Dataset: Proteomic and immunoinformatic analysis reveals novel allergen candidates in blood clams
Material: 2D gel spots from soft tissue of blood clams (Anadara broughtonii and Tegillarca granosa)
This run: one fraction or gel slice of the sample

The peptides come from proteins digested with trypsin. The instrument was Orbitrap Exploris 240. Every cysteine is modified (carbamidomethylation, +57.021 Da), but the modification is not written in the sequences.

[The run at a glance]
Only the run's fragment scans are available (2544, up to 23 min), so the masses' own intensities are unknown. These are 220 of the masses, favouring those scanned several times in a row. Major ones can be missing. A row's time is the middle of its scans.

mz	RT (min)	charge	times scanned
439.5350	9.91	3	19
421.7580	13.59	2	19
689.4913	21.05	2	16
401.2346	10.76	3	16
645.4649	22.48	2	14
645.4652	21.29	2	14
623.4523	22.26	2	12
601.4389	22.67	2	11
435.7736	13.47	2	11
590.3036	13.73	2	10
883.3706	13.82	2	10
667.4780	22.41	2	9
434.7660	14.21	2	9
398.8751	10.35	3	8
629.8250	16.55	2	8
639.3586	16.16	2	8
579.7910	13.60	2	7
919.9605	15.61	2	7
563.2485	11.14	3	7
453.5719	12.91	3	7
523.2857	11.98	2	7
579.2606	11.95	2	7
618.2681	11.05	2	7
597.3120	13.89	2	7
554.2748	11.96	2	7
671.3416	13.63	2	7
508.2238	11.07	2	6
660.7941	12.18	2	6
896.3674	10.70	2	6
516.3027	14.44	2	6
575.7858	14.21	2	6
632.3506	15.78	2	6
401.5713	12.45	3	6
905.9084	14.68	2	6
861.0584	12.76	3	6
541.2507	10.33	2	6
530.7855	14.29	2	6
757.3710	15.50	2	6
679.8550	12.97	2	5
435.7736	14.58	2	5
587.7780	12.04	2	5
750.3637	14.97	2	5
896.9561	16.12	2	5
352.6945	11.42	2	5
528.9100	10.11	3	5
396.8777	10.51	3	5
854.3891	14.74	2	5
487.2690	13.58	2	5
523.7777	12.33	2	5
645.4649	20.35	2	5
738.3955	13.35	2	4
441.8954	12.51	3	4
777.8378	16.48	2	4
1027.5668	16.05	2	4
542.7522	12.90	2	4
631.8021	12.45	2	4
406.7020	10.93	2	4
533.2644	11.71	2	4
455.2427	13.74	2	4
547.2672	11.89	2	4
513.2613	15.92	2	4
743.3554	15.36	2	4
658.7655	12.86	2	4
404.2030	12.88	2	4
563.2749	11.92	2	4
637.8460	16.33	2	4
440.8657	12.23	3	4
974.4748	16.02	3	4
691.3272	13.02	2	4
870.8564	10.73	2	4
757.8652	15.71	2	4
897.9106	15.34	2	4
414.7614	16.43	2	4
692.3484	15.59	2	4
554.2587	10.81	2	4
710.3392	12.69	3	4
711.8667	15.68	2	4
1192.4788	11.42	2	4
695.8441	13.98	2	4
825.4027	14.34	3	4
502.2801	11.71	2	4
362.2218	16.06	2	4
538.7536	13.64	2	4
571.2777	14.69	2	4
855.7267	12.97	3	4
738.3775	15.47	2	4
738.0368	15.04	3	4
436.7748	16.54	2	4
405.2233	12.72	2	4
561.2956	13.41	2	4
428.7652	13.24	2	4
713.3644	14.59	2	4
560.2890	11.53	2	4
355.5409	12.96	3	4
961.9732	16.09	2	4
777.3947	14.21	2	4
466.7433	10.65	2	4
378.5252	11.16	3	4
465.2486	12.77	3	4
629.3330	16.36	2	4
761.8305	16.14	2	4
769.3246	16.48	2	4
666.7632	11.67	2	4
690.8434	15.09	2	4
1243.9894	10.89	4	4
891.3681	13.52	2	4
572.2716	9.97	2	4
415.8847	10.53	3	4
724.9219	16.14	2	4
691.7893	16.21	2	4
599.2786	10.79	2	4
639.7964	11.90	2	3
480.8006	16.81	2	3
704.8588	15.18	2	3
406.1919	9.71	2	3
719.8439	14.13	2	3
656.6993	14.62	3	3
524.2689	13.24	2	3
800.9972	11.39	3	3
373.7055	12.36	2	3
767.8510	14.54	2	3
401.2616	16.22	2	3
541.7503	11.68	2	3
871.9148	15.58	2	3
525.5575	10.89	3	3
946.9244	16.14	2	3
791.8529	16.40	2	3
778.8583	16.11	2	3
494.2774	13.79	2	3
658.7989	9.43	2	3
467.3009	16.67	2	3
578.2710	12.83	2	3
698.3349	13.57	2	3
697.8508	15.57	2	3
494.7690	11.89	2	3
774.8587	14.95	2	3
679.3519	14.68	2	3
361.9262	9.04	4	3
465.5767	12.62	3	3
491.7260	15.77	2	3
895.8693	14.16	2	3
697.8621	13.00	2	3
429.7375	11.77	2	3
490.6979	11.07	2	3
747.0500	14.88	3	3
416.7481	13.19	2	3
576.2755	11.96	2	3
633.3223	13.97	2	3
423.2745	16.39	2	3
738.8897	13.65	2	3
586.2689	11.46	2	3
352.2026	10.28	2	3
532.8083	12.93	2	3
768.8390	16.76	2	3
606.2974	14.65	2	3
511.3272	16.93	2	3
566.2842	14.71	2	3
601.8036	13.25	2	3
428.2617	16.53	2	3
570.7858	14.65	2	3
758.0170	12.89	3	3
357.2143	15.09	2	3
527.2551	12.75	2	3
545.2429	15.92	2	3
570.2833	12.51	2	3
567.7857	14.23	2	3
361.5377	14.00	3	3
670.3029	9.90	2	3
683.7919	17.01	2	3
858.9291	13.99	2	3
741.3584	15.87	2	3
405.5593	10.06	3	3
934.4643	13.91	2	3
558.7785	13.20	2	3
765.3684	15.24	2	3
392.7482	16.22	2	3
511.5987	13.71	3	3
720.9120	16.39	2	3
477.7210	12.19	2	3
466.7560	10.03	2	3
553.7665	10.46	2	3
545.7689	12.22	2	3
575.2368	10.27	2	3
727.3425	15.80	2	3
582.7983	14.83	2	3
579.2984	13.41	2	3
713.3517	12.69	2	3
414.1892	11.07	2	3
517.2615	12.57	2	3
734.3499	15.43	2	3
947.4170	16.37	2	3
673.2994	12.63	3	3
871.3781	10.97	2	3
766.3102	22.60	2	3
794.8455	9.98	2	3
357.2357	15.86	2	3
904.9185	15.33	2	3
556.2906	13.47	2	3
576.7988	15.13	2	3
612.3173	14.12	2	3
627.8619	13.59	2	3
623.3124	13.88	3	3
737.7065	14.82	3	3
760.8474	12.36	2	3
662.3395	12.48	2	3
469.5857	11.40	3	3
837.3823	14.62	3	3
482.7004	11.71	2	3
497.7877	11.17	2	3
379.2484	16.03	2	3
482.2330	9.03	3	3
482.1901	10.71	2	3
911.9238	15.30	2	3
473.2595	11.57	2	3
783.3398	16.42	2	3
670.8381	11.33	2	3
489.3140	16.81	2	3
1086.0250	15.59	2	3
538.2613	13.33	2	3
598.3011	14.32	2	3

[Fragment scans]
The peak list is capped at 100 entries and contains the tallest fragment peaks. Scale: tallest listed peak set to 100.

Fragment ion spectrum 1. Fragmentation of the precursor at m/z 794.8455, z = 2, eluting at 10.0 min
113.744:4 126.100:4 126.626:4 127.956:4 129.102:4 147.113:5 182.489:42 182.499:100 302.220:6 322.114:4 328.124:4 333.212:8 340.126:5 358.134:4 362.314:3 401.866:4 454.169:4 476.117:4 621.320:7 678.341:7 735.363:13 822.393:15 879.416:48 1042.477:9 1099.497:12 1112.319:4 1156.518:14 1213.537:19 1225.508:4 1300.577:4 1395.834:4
Likeliest peptide: GGSSSGGGYGSGGGGSSSVK (0.99)
Assigned peaks: 129.102 y1-H2O | 147.113 y1 | 333.212 y3 | 358.134 b5-H2O | 621.320 y7 | 678.341 y8 | 735.363 y9 | 822.393 y10 | 879.416 y11 | 1042.477 y12 | 1099.497 y13 | 1156.518 y14 | 1213.537 y15 | 1300.577 y16

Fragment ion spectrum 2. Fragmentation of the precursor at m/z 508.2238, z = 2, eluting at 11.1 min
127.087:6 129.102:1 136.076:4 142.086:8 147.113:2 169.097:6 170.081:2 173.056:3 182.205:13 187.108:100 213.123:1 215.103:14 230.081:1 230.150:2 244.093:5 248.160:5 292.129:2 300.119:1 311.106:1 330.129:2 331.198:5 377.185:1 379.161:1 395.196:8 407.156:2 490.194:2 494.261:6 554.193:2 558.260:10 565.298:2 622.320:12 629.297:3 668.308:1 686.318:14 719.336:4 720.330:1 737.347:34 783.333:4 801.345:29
Likeliest peptide: DVDGAYM[+15.9949]TK (0.99)
Assigned peaks: 129.102 y1-H2O | 136.076 imm Y | 147.113 y1 | 173.056 int(DG) | 187.108 a2 | 215.103 b2 | 230.150 y2-H2O | 244.093 int(DGA) | 248.160 y2 | 292.129 int(GAY) | 311.106 int(YM[+15.9949]) | 330.129 b3 | 331.198 y3-CH4SO | 377.185 y3-H2O | 395.196 y3 | 407.156 int(DGAY) | 494.261 y4-CH4SO | 558.260 y4 | 565.298 y5-CH4SO | 622.320 y6-CH4SO | 629.297 y5 | 668.308 y6-H2O | 686.318 y6 | 737.347 y7-CH4SO | 783.333 y7-H2O | 801.345 y7

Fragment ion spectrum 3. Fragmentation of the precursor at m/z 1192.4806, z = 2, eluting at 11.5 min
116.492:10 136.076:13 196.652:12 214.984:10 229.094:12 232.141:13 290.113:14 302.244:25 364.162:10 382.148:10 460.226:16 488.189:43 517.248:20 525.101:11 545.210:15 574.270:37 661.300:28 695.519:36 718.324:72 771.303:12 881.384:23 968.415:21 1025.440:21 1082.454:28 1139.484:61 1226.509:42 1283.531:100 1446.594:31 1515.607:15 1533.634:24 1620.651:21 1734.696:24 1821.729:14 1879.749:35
Likeliest peptide: GGGGGGYGSGGSSYGSGGGSYGSGGGGGGGR (0.99)
Assigned peaks: 136.076 imm Y | 229.094 b4 | 232.141 y2 | 460.226 y6 | 488.189 b7-H2O | 517.248 y7 | 545.210 b8-H2O | 574.270 y8 | 661.300 y9 | 718.324 y10 | 881.384 y11 | 968.415 y12 | 1025.440 y13 | 1082.454 y14 | 1139.484 y15 | 1226.509 y16 | 1283.531 y17 | 1446.594 y18 | 1515.607 y19-H2O | 1533.634 y19 | 1620.651 y20 | 1734.696 y22 | 1821.729 y23

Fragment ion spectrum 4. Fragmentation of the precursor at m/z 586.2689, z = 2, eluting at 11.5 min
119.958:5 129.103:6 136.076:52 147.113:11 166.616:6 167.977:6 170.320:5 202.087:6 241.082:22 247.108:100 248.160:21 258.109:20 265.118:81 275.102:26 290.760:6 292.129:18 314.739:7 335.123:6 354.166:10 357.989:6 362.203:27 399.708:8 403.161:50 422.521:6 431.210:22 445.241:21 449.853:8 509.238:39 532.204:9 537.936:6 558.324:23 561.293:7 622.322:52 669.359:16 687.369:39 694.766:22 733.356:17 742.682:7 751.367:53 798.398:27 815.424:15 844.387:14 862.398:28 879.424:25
Likeliest peptide: EYQELM[+15.9949]NTK (0.99)
Assigned peaks: 129.103 y1-H2O | 136.076 imm Y | 147.113 y1 | 248.160 y2 | 258.109 int(QE) | 265.118 a2 | 275.102 b2-H2O | 292.129 int(YQ) | 362.203 y3 | 403.161 b3-H2O | 431.210 y7-H2O^2+ | 445.241 y4-CH4SO | 509.238 y4 | 532.204 b4-H2O | 558.324 y5-CH4SO | 622.322 y5 | 687.369 y6-CH4SO | 733.356 y6-H2O | 751.367 y6 | 815.424 y7-CH4SO | 862.398 y7-NH3 | 879.424 y7

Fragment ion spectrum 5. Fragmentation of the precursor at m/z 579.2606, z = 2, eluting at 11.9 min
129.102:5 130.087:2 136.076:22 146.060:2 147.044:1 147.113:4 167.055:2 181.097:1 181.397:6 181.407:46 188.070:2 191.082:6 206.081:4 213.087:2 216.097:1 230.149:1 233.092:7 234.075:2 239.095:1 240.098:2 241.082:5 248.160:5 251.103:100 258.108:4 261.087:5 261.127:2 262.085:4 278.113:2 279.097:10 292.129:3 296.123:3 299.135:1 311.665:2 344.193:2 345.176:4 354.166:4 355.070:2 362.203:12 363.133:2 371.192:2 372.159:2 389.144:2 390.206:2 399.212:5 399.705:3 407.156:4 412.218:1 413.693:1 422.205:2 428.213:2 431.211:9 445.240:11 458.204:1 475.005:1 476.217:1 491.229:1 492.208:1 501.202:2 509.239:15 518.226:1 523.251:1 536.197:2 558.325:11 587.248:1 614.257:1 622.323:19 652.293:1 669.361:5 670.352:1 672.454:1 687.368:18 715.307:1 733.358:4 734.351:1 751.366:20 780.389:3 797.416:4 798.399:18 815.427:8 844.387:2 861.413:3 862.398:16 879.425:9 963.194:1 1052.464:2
Likeliest peptide: DYQELM[+15.9949]NTK (0.99)
Assigned peaks: 129.102 y1-H2O | 130.087 y1-NH3 | 136.076 imm Y | 147.113 y1 | 216.097 int(NT) | 230.149 y2-H2O | 240.098 int(QE-H2O) | 248.160 y2 | 251.103 a2 | 258.108 int(QE) | 261.087 b2-H2O | 261.127 int(LM[+15.9949]) | 262.085 int(M[+15.9949]N) | 279.097 b2 | 292.129 int(YQ) | 311.665 y5^2+ | 344.193 y3-H2O | 345.176 y3-NH3 | 362.203 y3 | 363.133 int(M[+15.9949]NT) | 371.192 int(QEL) | 389.144 b3-H2O | 407.156 b3 | 431.211 y7-H2O^2+ | 445.240 y4-CH4SO | 476.217 int(LM[+15.9949]NT) | 491.229 y4-H2O | 492.208 y4-NH3 | 509.239 y4 | 518.226 int(QELM[+15.9949]) | 536.197 b4 | 558.325 y5-CH4SO | 622.323 y5 | 687.368 y6-CH4SO | 733.358 y6-H2O | 751.366 y6 | 815.427 y7-CH4SO | 861.413 y7-H2O | 862.398 y7-NH3 | 879.425 y7

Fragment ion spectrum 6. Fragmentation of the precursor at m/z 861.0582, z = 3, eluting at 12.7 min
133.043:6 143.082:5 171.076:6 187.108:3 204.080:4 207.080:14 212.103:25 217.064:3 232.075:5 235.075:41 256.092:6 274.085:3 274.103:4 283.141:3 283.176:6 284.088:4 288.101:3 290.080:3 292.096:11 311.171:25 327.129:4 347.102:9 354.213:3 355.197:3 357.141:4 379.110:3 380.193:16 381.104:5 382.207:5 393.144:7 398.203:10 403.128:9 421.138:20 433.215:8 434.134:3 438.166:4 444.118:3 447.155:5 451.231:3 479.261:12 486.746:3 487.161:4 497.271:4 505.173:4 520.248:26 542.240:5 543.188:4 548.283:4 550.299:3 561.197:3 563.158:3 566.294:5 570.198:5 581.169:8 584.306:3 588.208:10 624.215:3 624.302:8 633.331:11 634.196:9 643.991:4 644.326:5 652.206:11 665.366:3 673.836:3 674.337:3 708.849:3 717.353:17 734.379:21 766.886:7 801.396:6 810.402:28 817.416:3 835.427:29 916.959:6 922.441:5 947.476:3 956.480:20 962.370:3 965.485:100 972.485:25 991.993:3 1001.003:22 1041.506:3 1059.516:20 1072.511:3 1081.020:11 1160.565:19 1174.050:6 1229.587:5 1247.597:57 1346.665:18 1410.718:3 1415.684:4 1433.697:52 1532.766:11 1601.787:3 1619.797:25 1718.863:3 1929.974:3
Likeliest peptide: M[+15.9949]SGECAPNVSVSVSTSHTTISGGGSR (0.99)
Assigned peaks: 133.043 imm C(cam) | 171.076 b2-CH4SO | 187.108 int(VS) | 204.080 int(CA-CO) | 207.080 a2 | 212.103 int(PN) | 217.064 b2-H2O | 232.075 int(CA) | 235.075 b2 | 256.092 int(SGE-H2O) | 274.085 b3-H2O | 274.103 int(SGE) | 283.141 int(APN) | 290.080 int(EC) | 292.096 b3 | 311.171 int(PNV) | 347.102 int(GEC) | 357.141 b4-CH4SO | 382.207 int(APNV) | 393.144 a4 | 398.203 int(PNVS) | 403.128 b4-H2O | 421.138 b4 | 433.215 y5 | 434.134 int(SGEC) | 486.746 y10^2+ | 497.271 int(PNVSV) | 520.248 y6 | 563.158 b5-H2O | 581.169 b5 | 584.306 int(PNVSVS) | 588.208 b6-CH4SO | 624.215 a6 | 624.302 y13^2+ | 633.331 y7 | 634.196 b6-H2O | 652.206 b6 | 673.836 y14^2+ | 674.337 y14^2+ M+1 | 717.353 y15^2+ | 734.379 y8 | 766.886 y16^2+ | 801.396 y17-H2O^2+ | 810.402 y17^2+ | 817.416 y9-H2O | 835.427 y9 | 916.959 y19^2+ | 956.480 y20-H2O^2+ | 962.370 b9 | 965.485 y20^2+ | 972.485 y10 | 991.993 y21-H2O^2+ | 1001.003 y21^2+ | 1041.506 y11-H2O | 1059.516 y11 | 1072.511 y22-NH3^2+ | 1081.020 y22^2+ | 1160.565 y12 | 1174.050 y24^2+ | 1229.587 y13-H2O | 1247.597 y13 | 1346.665 y14 | 1415.684 y15-H2O | 1433.697 y15 | 1532.766 y16 | 1601.787 y17-H2O | 1619.797 y17 | 1718.863 y18 | 1929.974 y20

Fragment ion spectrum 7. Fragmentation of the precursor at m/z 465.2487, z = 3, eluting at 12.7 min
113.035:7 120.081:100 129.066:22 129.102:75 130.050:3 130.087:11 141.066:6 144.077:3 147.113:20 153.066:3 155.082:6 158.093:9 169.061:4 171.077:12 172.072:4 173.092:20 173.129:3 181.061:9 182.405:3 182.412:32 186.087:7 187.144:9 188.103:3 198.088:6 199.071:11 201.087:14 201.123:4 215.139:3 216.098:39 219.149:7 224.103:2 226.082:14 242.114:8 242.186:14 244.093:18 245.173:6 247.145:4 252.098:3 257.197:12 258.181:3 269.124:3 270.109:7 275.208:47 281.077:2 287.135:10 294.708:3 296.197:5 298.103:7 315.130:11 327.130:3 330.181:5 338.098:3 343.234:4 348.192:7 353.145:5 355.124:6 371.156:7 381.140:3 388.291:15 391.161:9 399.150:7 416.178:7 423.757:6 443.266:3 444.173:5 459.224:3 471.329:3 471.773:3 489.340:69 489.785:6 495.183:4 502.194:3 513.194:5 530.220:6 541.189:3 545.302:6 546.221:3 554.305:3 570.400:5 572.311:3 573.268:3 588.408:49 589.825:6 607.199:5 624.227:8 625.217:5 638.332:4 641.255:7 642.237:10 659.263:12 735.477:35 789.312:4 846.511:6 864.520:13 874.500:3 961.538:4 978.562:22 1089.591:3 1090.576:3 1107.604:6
Likeliest peptide: TNAENEFVTIKK (0.99)
Assigned peaks: 120.081 imm F | 129.102 y1-H2O | 130.087 y1-NH3 | 147.113 y1 | 158.093 int(NA-CO) | 173.092 int(AE-CO) | 173.129 int(VT-CO) | 186.087 int(NA) | 187.144 int(TI-CO) | 188.103 a2 | 198.088 b2-H2O | 199.071 b2-NH3 | 201.087 int(AE) | 201.123 int(VT) | 215.139 int(TI) | 216.098 b2 | 219.149 int(FV-CO) | 226.082 int(EN-H2O) | 242.186 int(IK) | 244.093 int(EN) | 245.173 y4^2+ | 247.145 int(FV) | 257.197 y2-H2O | 258.181 y2-NH3 | 269.124 b3-H2O | 270.109 b3-NH3 | 275.208 y2 | 287.135 b3 | 294.708 y5^2+ | 315.130 int(NAE) | 330.181 int(FVT-H2O) | 343.234 int(TIK) | 348.192 int(FVT) | 388.291 y3 | 391.161 int(NEF) | 399.150 b4-NH3 | 416.178 b4 | 423.757 y7-H2O^2+ | 444.173 int(AENE) | 471.329 y4-H2O | 489.340 y4 | 489.785 y8^2+ | 513.194 b5-NH3 | 530.220 b5 | 545.302 y9-H2O^2+ | 554.305 y9^2+ | 570.400 y5-H2O | 588.408 y5 | 589.825 y10^2+ | 638.332 y11-NH3^2+ | 641.255 b6-H2O | 642.237 b6-NH3 | 659.263 b6 | 735.477 y6 | 789.312 b7-NH3 | 846.511 y7-H2O | 864.520 y7 | 961.538 y8-NH3 | 978.562 y8 | 1089.591 y9-H2O | 1090.576 y9-NH3 | 1107.604 y9

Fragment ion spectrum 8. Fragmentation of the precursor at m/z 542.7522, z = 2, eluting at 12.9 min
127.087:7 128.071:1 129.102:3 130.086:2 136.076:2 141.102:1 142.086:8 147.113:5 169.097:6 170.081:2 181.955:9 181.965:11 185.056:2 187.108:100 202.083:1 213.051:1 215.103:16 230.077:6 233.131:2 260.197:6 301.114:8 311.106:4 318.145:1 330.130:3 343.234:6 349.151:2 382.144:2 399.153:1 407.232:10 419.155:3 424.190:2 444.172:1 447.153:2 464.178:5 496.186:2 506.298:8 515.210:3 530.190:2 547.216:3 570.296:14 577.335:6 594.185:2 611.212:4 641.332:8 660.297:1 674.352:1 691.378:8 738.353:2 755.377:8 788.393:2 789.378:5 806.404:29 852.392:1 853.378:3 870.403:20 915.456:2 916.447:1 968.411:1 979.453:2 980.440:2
Likeliest peptide: DVDNAYM[+15.9949]IK (0.99)
Assigned peaks: 129.102 y1-H2O | 130.086 y1-NH3 | 136.076 imm Y | 147.113 y1 | 187.108 a2 | 202.083 int(DN-CO) | 215.103 b2 | 230.077 int(DN) | 260.197 y2 | 301.114 int(DNA) | 311.106 int(YM[+15.9949]) | 330.130 b3 | 343.234 y3-CH4SO | 349.151 int(NAY) | 382.144 int(AYM[+15.9949]) | 407.232 y3 | 424.190 int(YM[+15.9949]I) | 444.172 b4 | 464.178 int(DNAY) | 496.186 int(NAYM[+15.9949]) | 506.298 y4-CH4SO | 515.210 b5 | 570.296 y4 | 577.335 y5-CH4SO | 641.332 y5 | 691.378 y6-CH4SO | 738.353 y6-NH3 | 755.377 y6 | 806.404 y7-CH4SO | 852.392 y7-H2O | 853.378 y7-NH3 | 870.403 y7

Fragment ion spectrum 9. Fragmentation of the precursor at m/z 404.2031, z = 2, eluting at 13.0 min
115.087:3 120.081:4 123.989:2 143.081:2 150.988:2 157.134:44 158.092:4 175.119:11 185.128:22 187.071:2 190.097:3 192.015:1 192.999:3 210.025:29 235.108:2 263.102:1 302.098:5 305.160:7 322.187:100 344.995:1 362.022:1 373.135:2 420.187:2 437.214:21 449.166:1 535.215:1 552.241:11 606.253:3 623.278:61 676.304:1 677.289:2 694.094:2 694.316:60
Likeliest peptide: LAADDFR (0.99)
Assigned peaks: 115.087 int(AA-CO) | 120.081 imm F | 143.081 int(AA) | 157.134 a2 | 158.092 y1-NH3 | 175.119 y1 | 185.128 b2 | 187.071 int(AD) | 235.108 int(DF-CO) | 263.102 int(DF) | 302.098 int(ADD) | 305.160 y2-NH3 | 322.187 y2 | 373.135 int(AADD) | 420.187 y3-NH3 | 437.214 y3 | 449.166 int(ADDF) | 535.215 y4-NH3 | 552.241 y4 | 606.253 y5-NH3 | 623.278 y5 | 676.304 y6-H2O | 677.289 y6-NH3 | 694.316 y6

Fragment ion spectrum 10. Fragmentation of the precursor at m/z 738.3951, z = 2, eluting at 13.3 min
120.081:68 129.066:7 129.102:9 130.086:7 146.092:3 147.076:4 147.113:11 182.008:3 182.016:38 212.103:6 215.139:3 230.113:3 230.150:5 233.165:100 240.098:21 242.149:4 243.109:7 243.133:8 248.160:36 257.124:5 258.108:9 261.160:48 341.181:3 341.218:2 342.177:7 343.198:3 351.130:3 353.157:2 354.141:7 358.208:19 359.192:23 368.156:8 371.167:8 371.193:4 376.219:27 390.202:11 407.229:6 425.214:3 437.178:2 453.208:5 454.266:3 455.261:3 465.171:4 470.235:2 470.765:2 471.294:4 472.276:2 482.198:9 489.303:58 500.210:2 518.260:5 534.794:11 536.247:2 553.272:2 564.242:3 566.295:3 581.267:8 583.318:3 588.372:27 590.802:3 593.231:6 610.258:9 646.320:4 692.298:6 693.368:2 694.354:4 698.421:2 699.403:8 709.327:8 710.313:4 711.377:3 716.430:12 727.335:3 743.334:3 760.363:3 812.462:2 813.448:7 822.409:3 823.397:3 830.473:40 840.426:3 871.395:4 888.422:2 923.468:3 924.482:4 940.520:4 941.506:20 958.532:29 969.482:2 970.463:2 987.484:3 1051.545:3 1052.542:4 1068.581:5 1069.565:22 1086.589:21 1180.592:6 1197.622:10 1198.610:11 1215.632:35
Likeliest peptide: FLEQQNQVLQTK (0.99)
Assigned peaks: 120.081 imm F | 129.102 y1-H2O | 130.086 y1-NH3 | 147.113 y1 | 212.103 int(QT-H2O) | 215.139 int(LE-CO) | 230.113 int(QT) | 230.150 y2-H2O | 233.165 a2 | 240.098 int(EQ-H2O) | 242.149 int(LQ) | 243.109 int(QN) | 243.133 int(LE) | 248.160 y2 | 257.124 int(QQ) | 258.108 int(EQ) | 261.160 b2 | 341.218 int(QVL) | 342.177 int(NQV) | 343.198 int(LQT) | 358.208 y3-H2O | 359.192 y3-NH3 | 371.167 int(QQN) | 371.193 int(LEQ) | 376.219 y3 | 390.202 b3 | 407.229 y7-NH3^2+ | 455.261 int(NQVL) | 470.235 int(QNQV) | 470.765 y8-H2O^2+ | 471.294 y4-H2O | 472.276 y4-NH3 | 489.303 y4 | 500.210 int(EQQN) | 518.260 b4 | 534.794 y9-H2O^2+ | 588.372 y5 | 646.320 b5 | 698.421 y6-H2O | 699.403 y6-NH3 | 716.430 y6 | 743.334 b6-NH3 | 760.363 b6 | 812.462 y7-H2O | 813.448 y7-NH3 | 830.473 y7 | 871.395 b7-NH3 | 888.422 b7 | 940.520 y8-H2O | 941.506 y8-NH3 | 958.532 y8 | 969.482 b8-H2O | 970.463 b8-NH3 | 987.484 b8 | 1068.581 y9-H2O | 1069.565 y9-NH3 | 1086.589 y9 | 1197.622 y10-H2O | 1198.610 y10-NH3 | 1215.632 y10

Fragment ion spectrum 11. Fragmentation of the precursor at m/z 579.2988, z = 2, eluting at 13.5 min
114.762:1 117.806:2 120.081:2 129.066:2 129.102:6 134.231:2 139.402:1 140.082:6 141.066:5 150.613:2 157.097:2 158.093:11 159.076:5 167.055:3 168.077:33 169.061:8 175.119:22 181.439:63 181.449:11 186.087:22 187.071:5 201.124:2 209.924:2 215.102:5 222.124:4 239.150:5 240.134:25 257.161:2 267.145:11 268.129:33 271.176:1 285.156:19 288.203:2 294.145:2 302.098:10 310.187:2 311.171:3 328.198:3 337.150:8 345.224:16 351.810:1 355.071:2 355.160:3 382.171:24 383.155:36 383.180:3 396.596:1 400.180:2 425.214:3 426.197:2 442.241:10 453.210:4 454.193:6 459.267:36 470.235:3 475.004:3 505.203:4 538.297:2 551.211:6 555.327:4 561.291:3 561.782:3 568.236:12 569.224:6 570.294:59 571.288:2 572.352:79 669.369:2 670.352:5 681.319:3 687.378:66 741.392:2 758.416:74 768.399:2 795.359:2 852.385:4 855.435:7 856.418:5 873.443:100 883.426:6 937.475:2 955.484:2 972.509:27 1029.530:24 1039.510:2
Likeliest peptide: QGVDADINGLR (0.99)
Assigned peaks: 129.102 int(GV-CO) | 157.097 int(GV) | 158.093 a2 | 159.076 int(DA-CO) | 168.077 b2-H2O | 169.061 b2-NH3 | 175.119 y1 | 186.087 b2 | 187.071 int(DA) | 215.102 int(VD) | 257.161 a3 | 267.145 b3-H2O | 268.129 b3-NH3 | 271.176 y2-NH3 | 285.156 b3 | 288.203 y2 | 302.098 int(DAD) | 328.198 y3-NH3 | 345.224 y3 | 382.171 b4-H2O | 383.155 b4-NH3 | 400.180 b4 | 442.241 y4-NH3 | 453.210 b5-H2O | 454.193 b5-NH3 | 459.267 y4 | 555.327 y5-NH3 | 568.236 b6-H2O | 569.224 b6-NH3 | 570.294 precursor-H2O^2+ | 572.352 y5 | 669.369 y6-H2O | 670.352 y6-NH3 | 681.319 b7-H2O | 687.378 y6 | 741.392 y7-NH3 | 758.416 y7 | 795.359 b8-H2O | 852.385 b9-H2O | 855.435 y8-H2O | 856.418 y8-NH3 | 873.443 y8 | 955.484 y9-NH3 | 972.509 y9 | 1029.530 y10

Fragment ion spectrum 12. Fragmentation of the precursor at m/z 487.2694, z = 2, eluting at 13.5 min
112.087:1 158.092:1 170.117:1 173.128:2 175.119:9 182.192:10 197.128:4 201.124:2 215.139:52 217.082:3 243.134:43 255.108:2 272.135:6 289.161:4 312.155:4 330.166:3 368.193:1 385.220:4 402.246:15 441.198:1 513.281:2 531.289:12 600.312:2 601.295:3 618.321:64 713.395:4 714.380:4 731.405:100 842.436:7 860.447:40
Likeliest peptide: IEISELNR (0.99)
Assigned peaks: 112.087 imm R-NH3 | 158.092 y1-NH3 | 173.128 int(IS-CO) | 175.119 y1 | 201.124 int(IS) | 215.139 a2 | 217.082 int(SE) | 243.134 b2 | 272.135 y2-NH3 | 289.161 y2 | 312.155 int(EIS-H2O) | 330.166 int(EIS) | 385.220 y3-NH3 | 402.246 y3 | 513.281 y4-H2O | 531.289 y4 | 600.312 y5-H2O | 601.295 y5-NH3 | 618.321 y5 | 713.395 y6-H2O | 714.380 y6-NH3 | 731.405 y6 | 842.436 y7-H2O | 860.447 y7

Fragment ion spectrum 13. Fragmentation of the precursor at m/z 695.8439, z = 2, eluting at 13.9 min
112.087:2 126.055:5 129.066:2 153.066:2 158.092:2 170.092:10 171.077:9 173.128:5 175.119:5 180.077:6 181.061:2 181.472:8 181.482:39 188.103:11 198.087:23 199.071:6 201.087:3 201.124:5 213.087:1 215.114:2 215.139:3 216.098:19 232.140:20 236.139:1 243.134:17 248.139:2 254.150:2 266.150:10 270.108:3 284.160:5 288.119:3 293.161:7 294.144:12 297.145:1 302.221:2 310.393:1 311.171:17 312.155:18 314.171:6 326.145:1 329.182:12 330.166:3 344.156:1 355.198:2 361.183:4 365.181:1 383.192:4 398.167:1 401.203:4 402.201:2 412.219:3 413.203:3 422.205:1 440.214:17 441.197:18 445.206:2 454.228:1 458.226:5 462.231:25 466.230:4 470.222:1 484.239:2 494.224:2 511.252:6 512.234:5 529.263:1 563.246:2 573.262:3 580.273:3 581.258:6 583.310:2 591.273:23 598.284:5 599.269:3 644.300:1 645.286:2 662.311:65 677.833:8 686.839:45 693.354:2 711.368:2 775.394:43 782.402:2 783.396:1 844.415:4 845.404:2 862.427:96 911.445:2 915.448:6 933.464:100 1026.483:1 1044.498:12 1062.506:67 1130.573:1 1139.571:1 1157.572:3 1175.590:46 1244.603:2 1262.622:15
Likeliest peptide: QSLEASLAETEGR (0.99)
Assigned peaks: 112.087 imm R-NH3 | 158.092 y1-NH3 | 173.128 int(SL-CO) | 175.119 y1 | 188.103 a2 | 198.087 b2-H2O | 199.071 b2-NH3 | 201.087 int(EA) | 201.124 int(SL) | 215.114 y2-NH3 | 215.139 int(LE-CO) | 216.098 b2 | 232.140 y2 | 243.134 int(LE) | 270.108 int(EAS-H2O) | 288.119 int(EAS) | 311.171 b3-H2O | 312.155 b3-NH3 | 314.171 int(LEA) | 329.182 b3 | 330.166 int(SLE) | 344.156 y3-NH3 | 361.183 y3 | 401.203 int(SLEA) | 440.214 b4-H2O | 441.197 b4-NH3 | 445.206 y4-NH3 | 458.226 b4 | 462.231 y4 | 511.252 b5-H2O | 512.234 b5-NH3 | 529.263 b5 | 573.262 y5-H2O | 591.273 y5 | 598.284 b6-H2O | 599.269 b6-NH3 | 644.300 y6-H2O | 645.286 y6-NH3 | 662.311 y6 | 686.839 precursor-H2O^2+ | 711.368 b7-H2O | 775.394 y7 | 782.402 b8-H2O | 783.396 b8-NH3 | 844.415 y8-H2O | 845.404 y8-NH3 | 862.427 y8 | 911.445 b9-H2O | 915.448 y9-H2O | 933.464 y9 | 1044.498 y10-H2O | 1062.506 y10 | 1157.572 y11-H2O | 1175.590 y11 | 1244.603 y12-H2O | 1262.622 y12

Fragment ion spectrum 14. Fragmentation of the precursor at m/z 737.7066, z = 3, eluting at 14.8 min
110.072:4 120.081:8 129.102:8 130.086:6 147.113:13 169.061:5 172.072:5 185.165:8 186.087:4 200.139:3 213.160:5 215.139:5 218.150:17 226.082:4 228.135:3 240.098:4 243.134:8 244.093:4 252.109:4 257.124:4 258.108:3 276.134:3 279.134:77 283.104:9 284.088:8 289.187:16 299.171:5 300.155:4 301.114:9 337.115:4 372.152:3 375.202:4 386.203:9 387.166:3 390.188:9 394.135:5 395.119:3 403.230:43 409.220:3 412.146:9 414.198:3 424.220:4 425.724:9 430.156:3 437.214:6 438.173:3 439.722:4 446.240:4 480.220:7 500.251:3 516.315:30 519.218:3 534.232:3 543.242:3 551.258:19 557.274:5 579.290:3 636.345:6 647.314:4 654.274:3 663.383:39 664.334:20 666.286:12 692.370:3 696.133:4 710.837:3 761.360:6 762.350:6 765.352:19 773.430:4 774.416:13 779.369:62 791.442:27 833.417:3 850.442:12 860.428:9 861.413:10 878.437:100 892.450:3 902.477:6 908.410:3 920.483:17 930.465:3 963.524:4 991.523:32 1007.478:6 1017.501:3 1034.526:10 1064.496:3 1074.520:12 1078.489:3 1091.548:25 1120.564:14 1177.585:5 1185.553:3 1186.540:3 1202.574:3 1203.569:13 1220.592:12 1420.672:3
Likeliest peptide: LGEHNIDVLEGNEQFINAAK (0.99)
Assigned peaks: 110.072 imm H | 120.081 imm F | 129.102 y1-H2O | 130.086 y1-NH3 | 147.113 y1 | 172.072 int(GN) | 185.165 int(VL-CO) | 186.087 int(NA) | 200.139 y2-H2O | 213.160 int(VL) | 215.139 int(LE-CO) | 218.150 y2 | 226.082 int(NE-H2O) | 228.135 int(NI) | 240.098 int(EQ-H2O) | 243.134 int(LE) | 244.093 int(NE) | 252.109 int(HN) | 257.124 int(NAA) | 258.108 int(EQ) | 276.134 b5^2+ | 283.104 int(EGN-H2O) | 289.187 y3 | 299.171 int(INA) | 300.155 b3 | 301.114 int(EGN) | 372.152 int(NEQ) | 375.202 int(FIN) | 386.203 y4-NH3 | 390.188 b7^2+ | 403.230 y4 | 409.220 a4 | 414.198 int(LEGN) | 430.156 int(EGNE) | 437.214 b4 | 438.173 int(GEHN) | 439.722 b8^2+ | 446.240 int(FINA) | 480.220 int(HNID) | 516.315 y5 | 519.218 int(NEQF) | 534.232 b5-NH3 | 551.258 b5 | 647.314 b6-NH3 | 663.383 y6 | 710.837 b13^2+ | 761.360 b7-H2O | 774.416 y7-NH3 | 779.369 b7 | 791.442 y7 | 850.442 a8 | 860.428 b8-H2O | 861.413 b8-NH3 | 878.437 b8 | 902.477 y8-H2O | 920.483 y8 | 963.524 a9 | 991.523 b9 | 1017.501 y9-NH3 | 1034.526 y9 | 1074.520 y10-NH3 | 1091.548 y10 | 1120.564 b10 | 1177.585 b11 | 1202.574 y11-H2O | 1203.569 y11-NH3 | 1220.592 y11 | 1420.672 b13

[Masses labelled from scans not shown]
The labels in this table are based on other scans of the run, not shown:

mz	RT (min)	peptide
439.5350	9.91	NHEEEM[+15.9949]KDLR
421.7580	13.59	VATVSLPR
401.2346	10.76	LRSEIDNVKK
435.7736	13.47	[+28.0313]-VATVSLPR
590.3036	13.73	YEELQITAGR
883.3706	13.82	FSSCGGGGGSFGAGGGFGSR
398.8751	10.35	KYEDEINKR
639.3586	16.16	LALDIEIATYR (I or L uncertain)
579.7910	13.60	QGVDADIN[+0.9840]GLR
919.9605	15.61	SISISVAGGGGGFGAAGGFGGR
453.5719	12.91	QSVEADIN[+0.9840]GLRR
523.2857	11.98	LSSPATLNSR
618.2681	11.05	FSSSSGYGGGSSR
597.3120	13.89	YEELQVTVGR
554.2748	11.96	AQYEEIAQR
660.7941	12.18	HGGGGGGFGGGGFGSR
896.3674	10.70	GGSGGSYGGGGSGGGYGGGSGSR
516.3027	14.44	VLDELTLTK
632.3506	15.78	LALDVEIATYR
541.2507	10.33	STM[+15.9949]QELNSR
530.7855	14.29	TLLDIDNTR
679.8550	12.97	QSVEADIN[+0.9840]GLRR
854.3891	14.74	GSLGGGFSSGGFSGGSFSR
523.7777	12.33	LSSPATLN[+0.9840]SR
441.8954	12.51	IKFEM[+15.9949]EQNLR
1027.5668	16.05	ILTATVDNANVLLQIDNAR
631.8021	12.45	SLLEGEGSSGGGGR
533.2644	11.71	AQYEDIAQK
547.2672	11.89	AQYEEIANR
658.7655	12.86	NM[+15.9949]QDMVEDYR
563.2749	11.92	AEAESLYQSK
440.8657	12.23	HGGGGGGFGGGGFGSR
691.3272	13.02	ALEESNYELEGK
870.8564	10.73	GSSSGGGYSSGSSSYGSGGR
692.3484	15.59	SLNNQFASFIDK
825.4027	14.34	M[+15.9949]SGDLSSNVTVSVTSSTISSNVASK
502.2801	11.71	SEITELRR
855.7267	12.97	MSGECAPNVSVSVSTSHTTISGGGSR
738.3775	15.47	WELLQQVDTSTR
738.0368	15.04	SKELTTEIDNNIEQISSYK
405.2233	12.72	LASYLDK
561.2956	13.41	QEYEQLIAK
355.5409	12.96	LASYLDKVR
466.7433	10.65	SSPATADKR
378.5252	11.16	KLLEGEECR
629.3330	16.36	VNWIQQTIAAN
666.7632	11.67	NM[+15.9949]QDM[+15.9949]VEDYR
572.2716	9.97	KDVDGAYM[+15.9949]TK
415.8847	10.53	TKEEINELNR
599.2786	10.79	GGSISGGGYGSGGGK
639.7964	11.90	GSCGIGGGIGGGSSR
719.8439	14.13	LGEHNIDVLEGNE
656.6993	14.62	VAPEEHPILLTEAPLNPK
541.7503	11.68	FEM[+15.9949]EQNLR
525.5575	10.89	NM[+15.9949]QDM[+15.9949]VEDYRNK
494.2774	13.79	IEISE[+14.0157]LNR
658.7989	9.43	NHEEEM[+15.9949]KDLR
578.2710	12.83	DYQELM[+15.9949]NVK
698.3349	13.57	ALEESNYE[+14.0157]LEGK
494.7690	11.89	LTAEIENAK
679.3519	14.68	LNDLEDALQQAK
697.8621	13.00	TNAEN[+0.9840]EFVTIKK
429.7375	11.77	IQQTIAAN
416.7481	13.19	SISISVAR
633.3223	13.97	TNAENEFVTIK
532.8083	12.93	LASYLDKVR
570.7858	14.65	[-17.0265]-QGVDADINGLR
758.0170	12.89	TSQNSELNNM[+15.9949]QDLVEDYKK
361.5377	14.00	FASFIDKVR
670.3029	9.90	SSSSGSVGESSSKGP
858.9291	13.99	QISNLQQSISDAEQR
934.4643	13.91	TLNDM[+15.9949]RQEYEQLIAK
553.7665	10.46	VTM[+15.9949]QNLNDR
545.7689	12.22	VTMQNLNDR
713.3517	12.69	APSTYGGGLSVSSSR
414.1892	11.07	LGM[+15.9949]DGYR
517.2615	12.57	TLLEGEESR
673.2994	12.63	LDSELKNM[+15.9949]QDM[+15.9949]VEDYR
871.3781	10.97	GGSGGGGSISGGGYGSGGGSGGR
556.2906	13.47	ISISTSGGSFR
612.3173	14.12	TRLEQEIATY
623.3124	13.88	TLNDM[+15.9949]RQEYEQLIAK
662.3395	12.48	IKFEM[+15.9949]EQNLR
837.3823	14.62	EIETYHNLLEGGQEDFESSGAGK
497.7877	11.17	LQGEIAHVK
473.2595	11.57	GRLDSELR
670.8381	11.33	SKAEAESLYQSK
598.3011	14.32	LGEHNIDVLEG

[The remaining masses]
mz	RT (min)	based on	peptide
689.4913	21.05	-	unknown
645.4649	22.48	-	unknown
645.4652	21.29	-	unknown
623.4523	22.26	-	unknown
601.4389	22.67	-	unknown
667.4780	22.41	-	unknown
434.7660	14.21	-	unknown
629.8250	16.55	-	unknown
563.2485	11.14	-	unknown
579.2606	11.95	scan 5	DYQELM[+15.9949]NTK
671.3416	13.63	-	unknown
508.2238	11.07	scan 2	DVDGAYM[+15.9949]TK
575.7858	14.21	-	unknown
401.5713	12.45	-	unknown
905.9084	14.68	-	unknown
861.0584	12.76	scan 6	M[+15.9949]SGECAPNVSVSVSTSHTTISGGGSR
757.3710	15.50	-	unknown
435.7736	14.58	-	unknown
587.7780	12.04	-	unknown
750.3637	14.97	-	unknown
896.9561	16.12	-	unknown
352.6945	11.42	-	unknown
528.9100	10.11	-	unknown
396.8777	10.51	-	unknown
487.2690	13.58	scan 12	IEISELNR
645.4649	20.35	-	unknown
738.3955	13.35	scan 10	FLEQQNQVLQTK
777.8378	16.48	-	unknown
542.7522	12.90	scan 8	DVDNAYM[+15.9949]IK
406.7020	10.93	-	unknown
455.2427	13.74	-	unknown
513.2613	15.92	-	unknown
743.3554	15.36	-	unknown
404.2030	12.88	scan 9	LAADDFR
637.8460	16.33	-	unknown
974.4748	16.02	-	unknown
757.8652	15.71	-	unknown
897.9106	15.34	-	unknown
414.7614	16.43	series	probably a PEG-type polymer or detergent, in a series with steps of C2H4O
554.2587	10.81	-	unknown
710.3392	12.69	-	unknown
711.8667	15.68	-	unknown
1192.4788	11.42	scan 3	GGGGGGYGSGGSSYGSGGGSYGSGGGGGGGR
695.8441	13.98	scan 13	QSLEASLAETEGR
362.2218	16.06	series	probably a PEG-type polymer or detergent, in a series with steps of C2H4O
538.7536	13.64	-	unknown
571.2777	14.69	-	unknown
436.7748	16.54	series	probably a PEG-type polymer or detergent, in a series with steps of C2H4O
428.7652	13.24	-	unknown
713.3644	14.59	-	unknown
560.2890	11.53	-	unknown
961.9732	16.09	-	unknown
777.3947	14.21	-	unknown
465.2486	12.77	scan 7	TNAENEFVTIKK
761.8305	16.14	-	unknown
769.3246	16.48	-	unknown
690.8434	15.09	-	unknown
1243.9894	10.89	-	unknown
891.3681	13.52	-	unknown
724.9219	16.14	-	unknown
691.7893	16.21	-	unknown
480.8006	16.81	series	probably a PEG-type polymer or detergent, in a series with steps of C2H4O
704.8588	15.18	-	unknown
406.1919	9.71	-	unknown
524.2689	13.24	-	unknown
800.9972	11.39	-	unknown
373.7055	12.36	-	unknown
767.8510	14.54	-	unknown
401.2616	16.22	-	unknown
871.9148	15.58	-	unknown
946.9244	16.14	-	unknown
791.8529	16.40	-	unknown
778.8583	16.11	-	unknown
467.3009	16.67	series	probably a PEG-type polymer or detergent, in a series with steps of C2H4O
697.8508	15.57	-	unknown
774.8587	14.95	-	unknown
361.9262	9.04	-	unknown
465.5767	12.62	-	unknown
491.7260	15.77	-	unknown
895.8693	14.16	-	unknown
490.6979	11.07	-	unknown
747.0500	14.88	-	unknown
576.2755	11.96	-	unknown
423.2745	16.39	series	probably a PEG-type polymer or detergent, in a series with steps of C2H4O
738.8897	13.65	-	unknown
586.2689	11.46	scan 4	EYQELM[+15.9949]NTK
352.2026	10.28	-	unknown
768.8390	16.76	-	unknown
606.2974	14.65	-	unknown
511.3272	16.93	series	probably a PEG-type polymer or detergent, in a series with steps of C2H4O
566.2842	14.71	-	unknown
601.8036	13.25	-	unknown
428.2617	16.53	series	probably a PEG-type polymer or detergent, in a series with steps of C2H4O
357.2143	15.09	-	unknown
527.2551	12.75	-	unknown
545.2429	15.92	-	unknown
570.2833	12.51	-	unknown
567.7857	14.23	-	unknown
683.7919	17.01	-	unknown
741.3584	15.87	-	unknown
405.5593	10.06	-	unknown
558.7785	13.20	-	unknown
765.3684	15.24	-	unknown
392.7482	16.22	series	probably a PEG-type polymer or detergent, in a series with steps of C2H4O
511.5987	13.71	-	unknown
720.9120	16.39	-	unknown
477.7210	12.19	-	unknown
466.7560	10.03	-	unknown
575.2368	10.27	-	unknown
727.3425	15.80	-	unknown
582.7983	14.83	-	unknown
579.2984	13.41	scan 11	QGVDADINGLR
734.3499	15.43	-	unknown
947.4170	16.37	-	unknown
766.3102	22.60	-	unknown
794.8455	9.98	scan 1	GGSSSGGGYGSGGGGSSSVK
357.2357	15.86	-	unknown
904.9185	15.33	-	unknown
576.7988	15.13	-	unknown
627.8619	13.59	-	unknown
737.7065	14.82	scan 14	LGEHNIDVLEGNEQFINAAK
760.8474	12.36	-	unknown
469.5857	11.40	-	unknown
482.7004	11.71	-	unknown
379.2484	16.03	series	probably a PEG-type polymer or detergent, in a series with steps of C2H4O
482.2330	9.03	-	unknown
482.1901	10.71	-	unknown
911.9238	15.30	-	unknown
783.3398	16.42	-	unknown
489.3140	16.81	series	probably a PEG-type polymer or detergent, in a series with steps of C2H4O
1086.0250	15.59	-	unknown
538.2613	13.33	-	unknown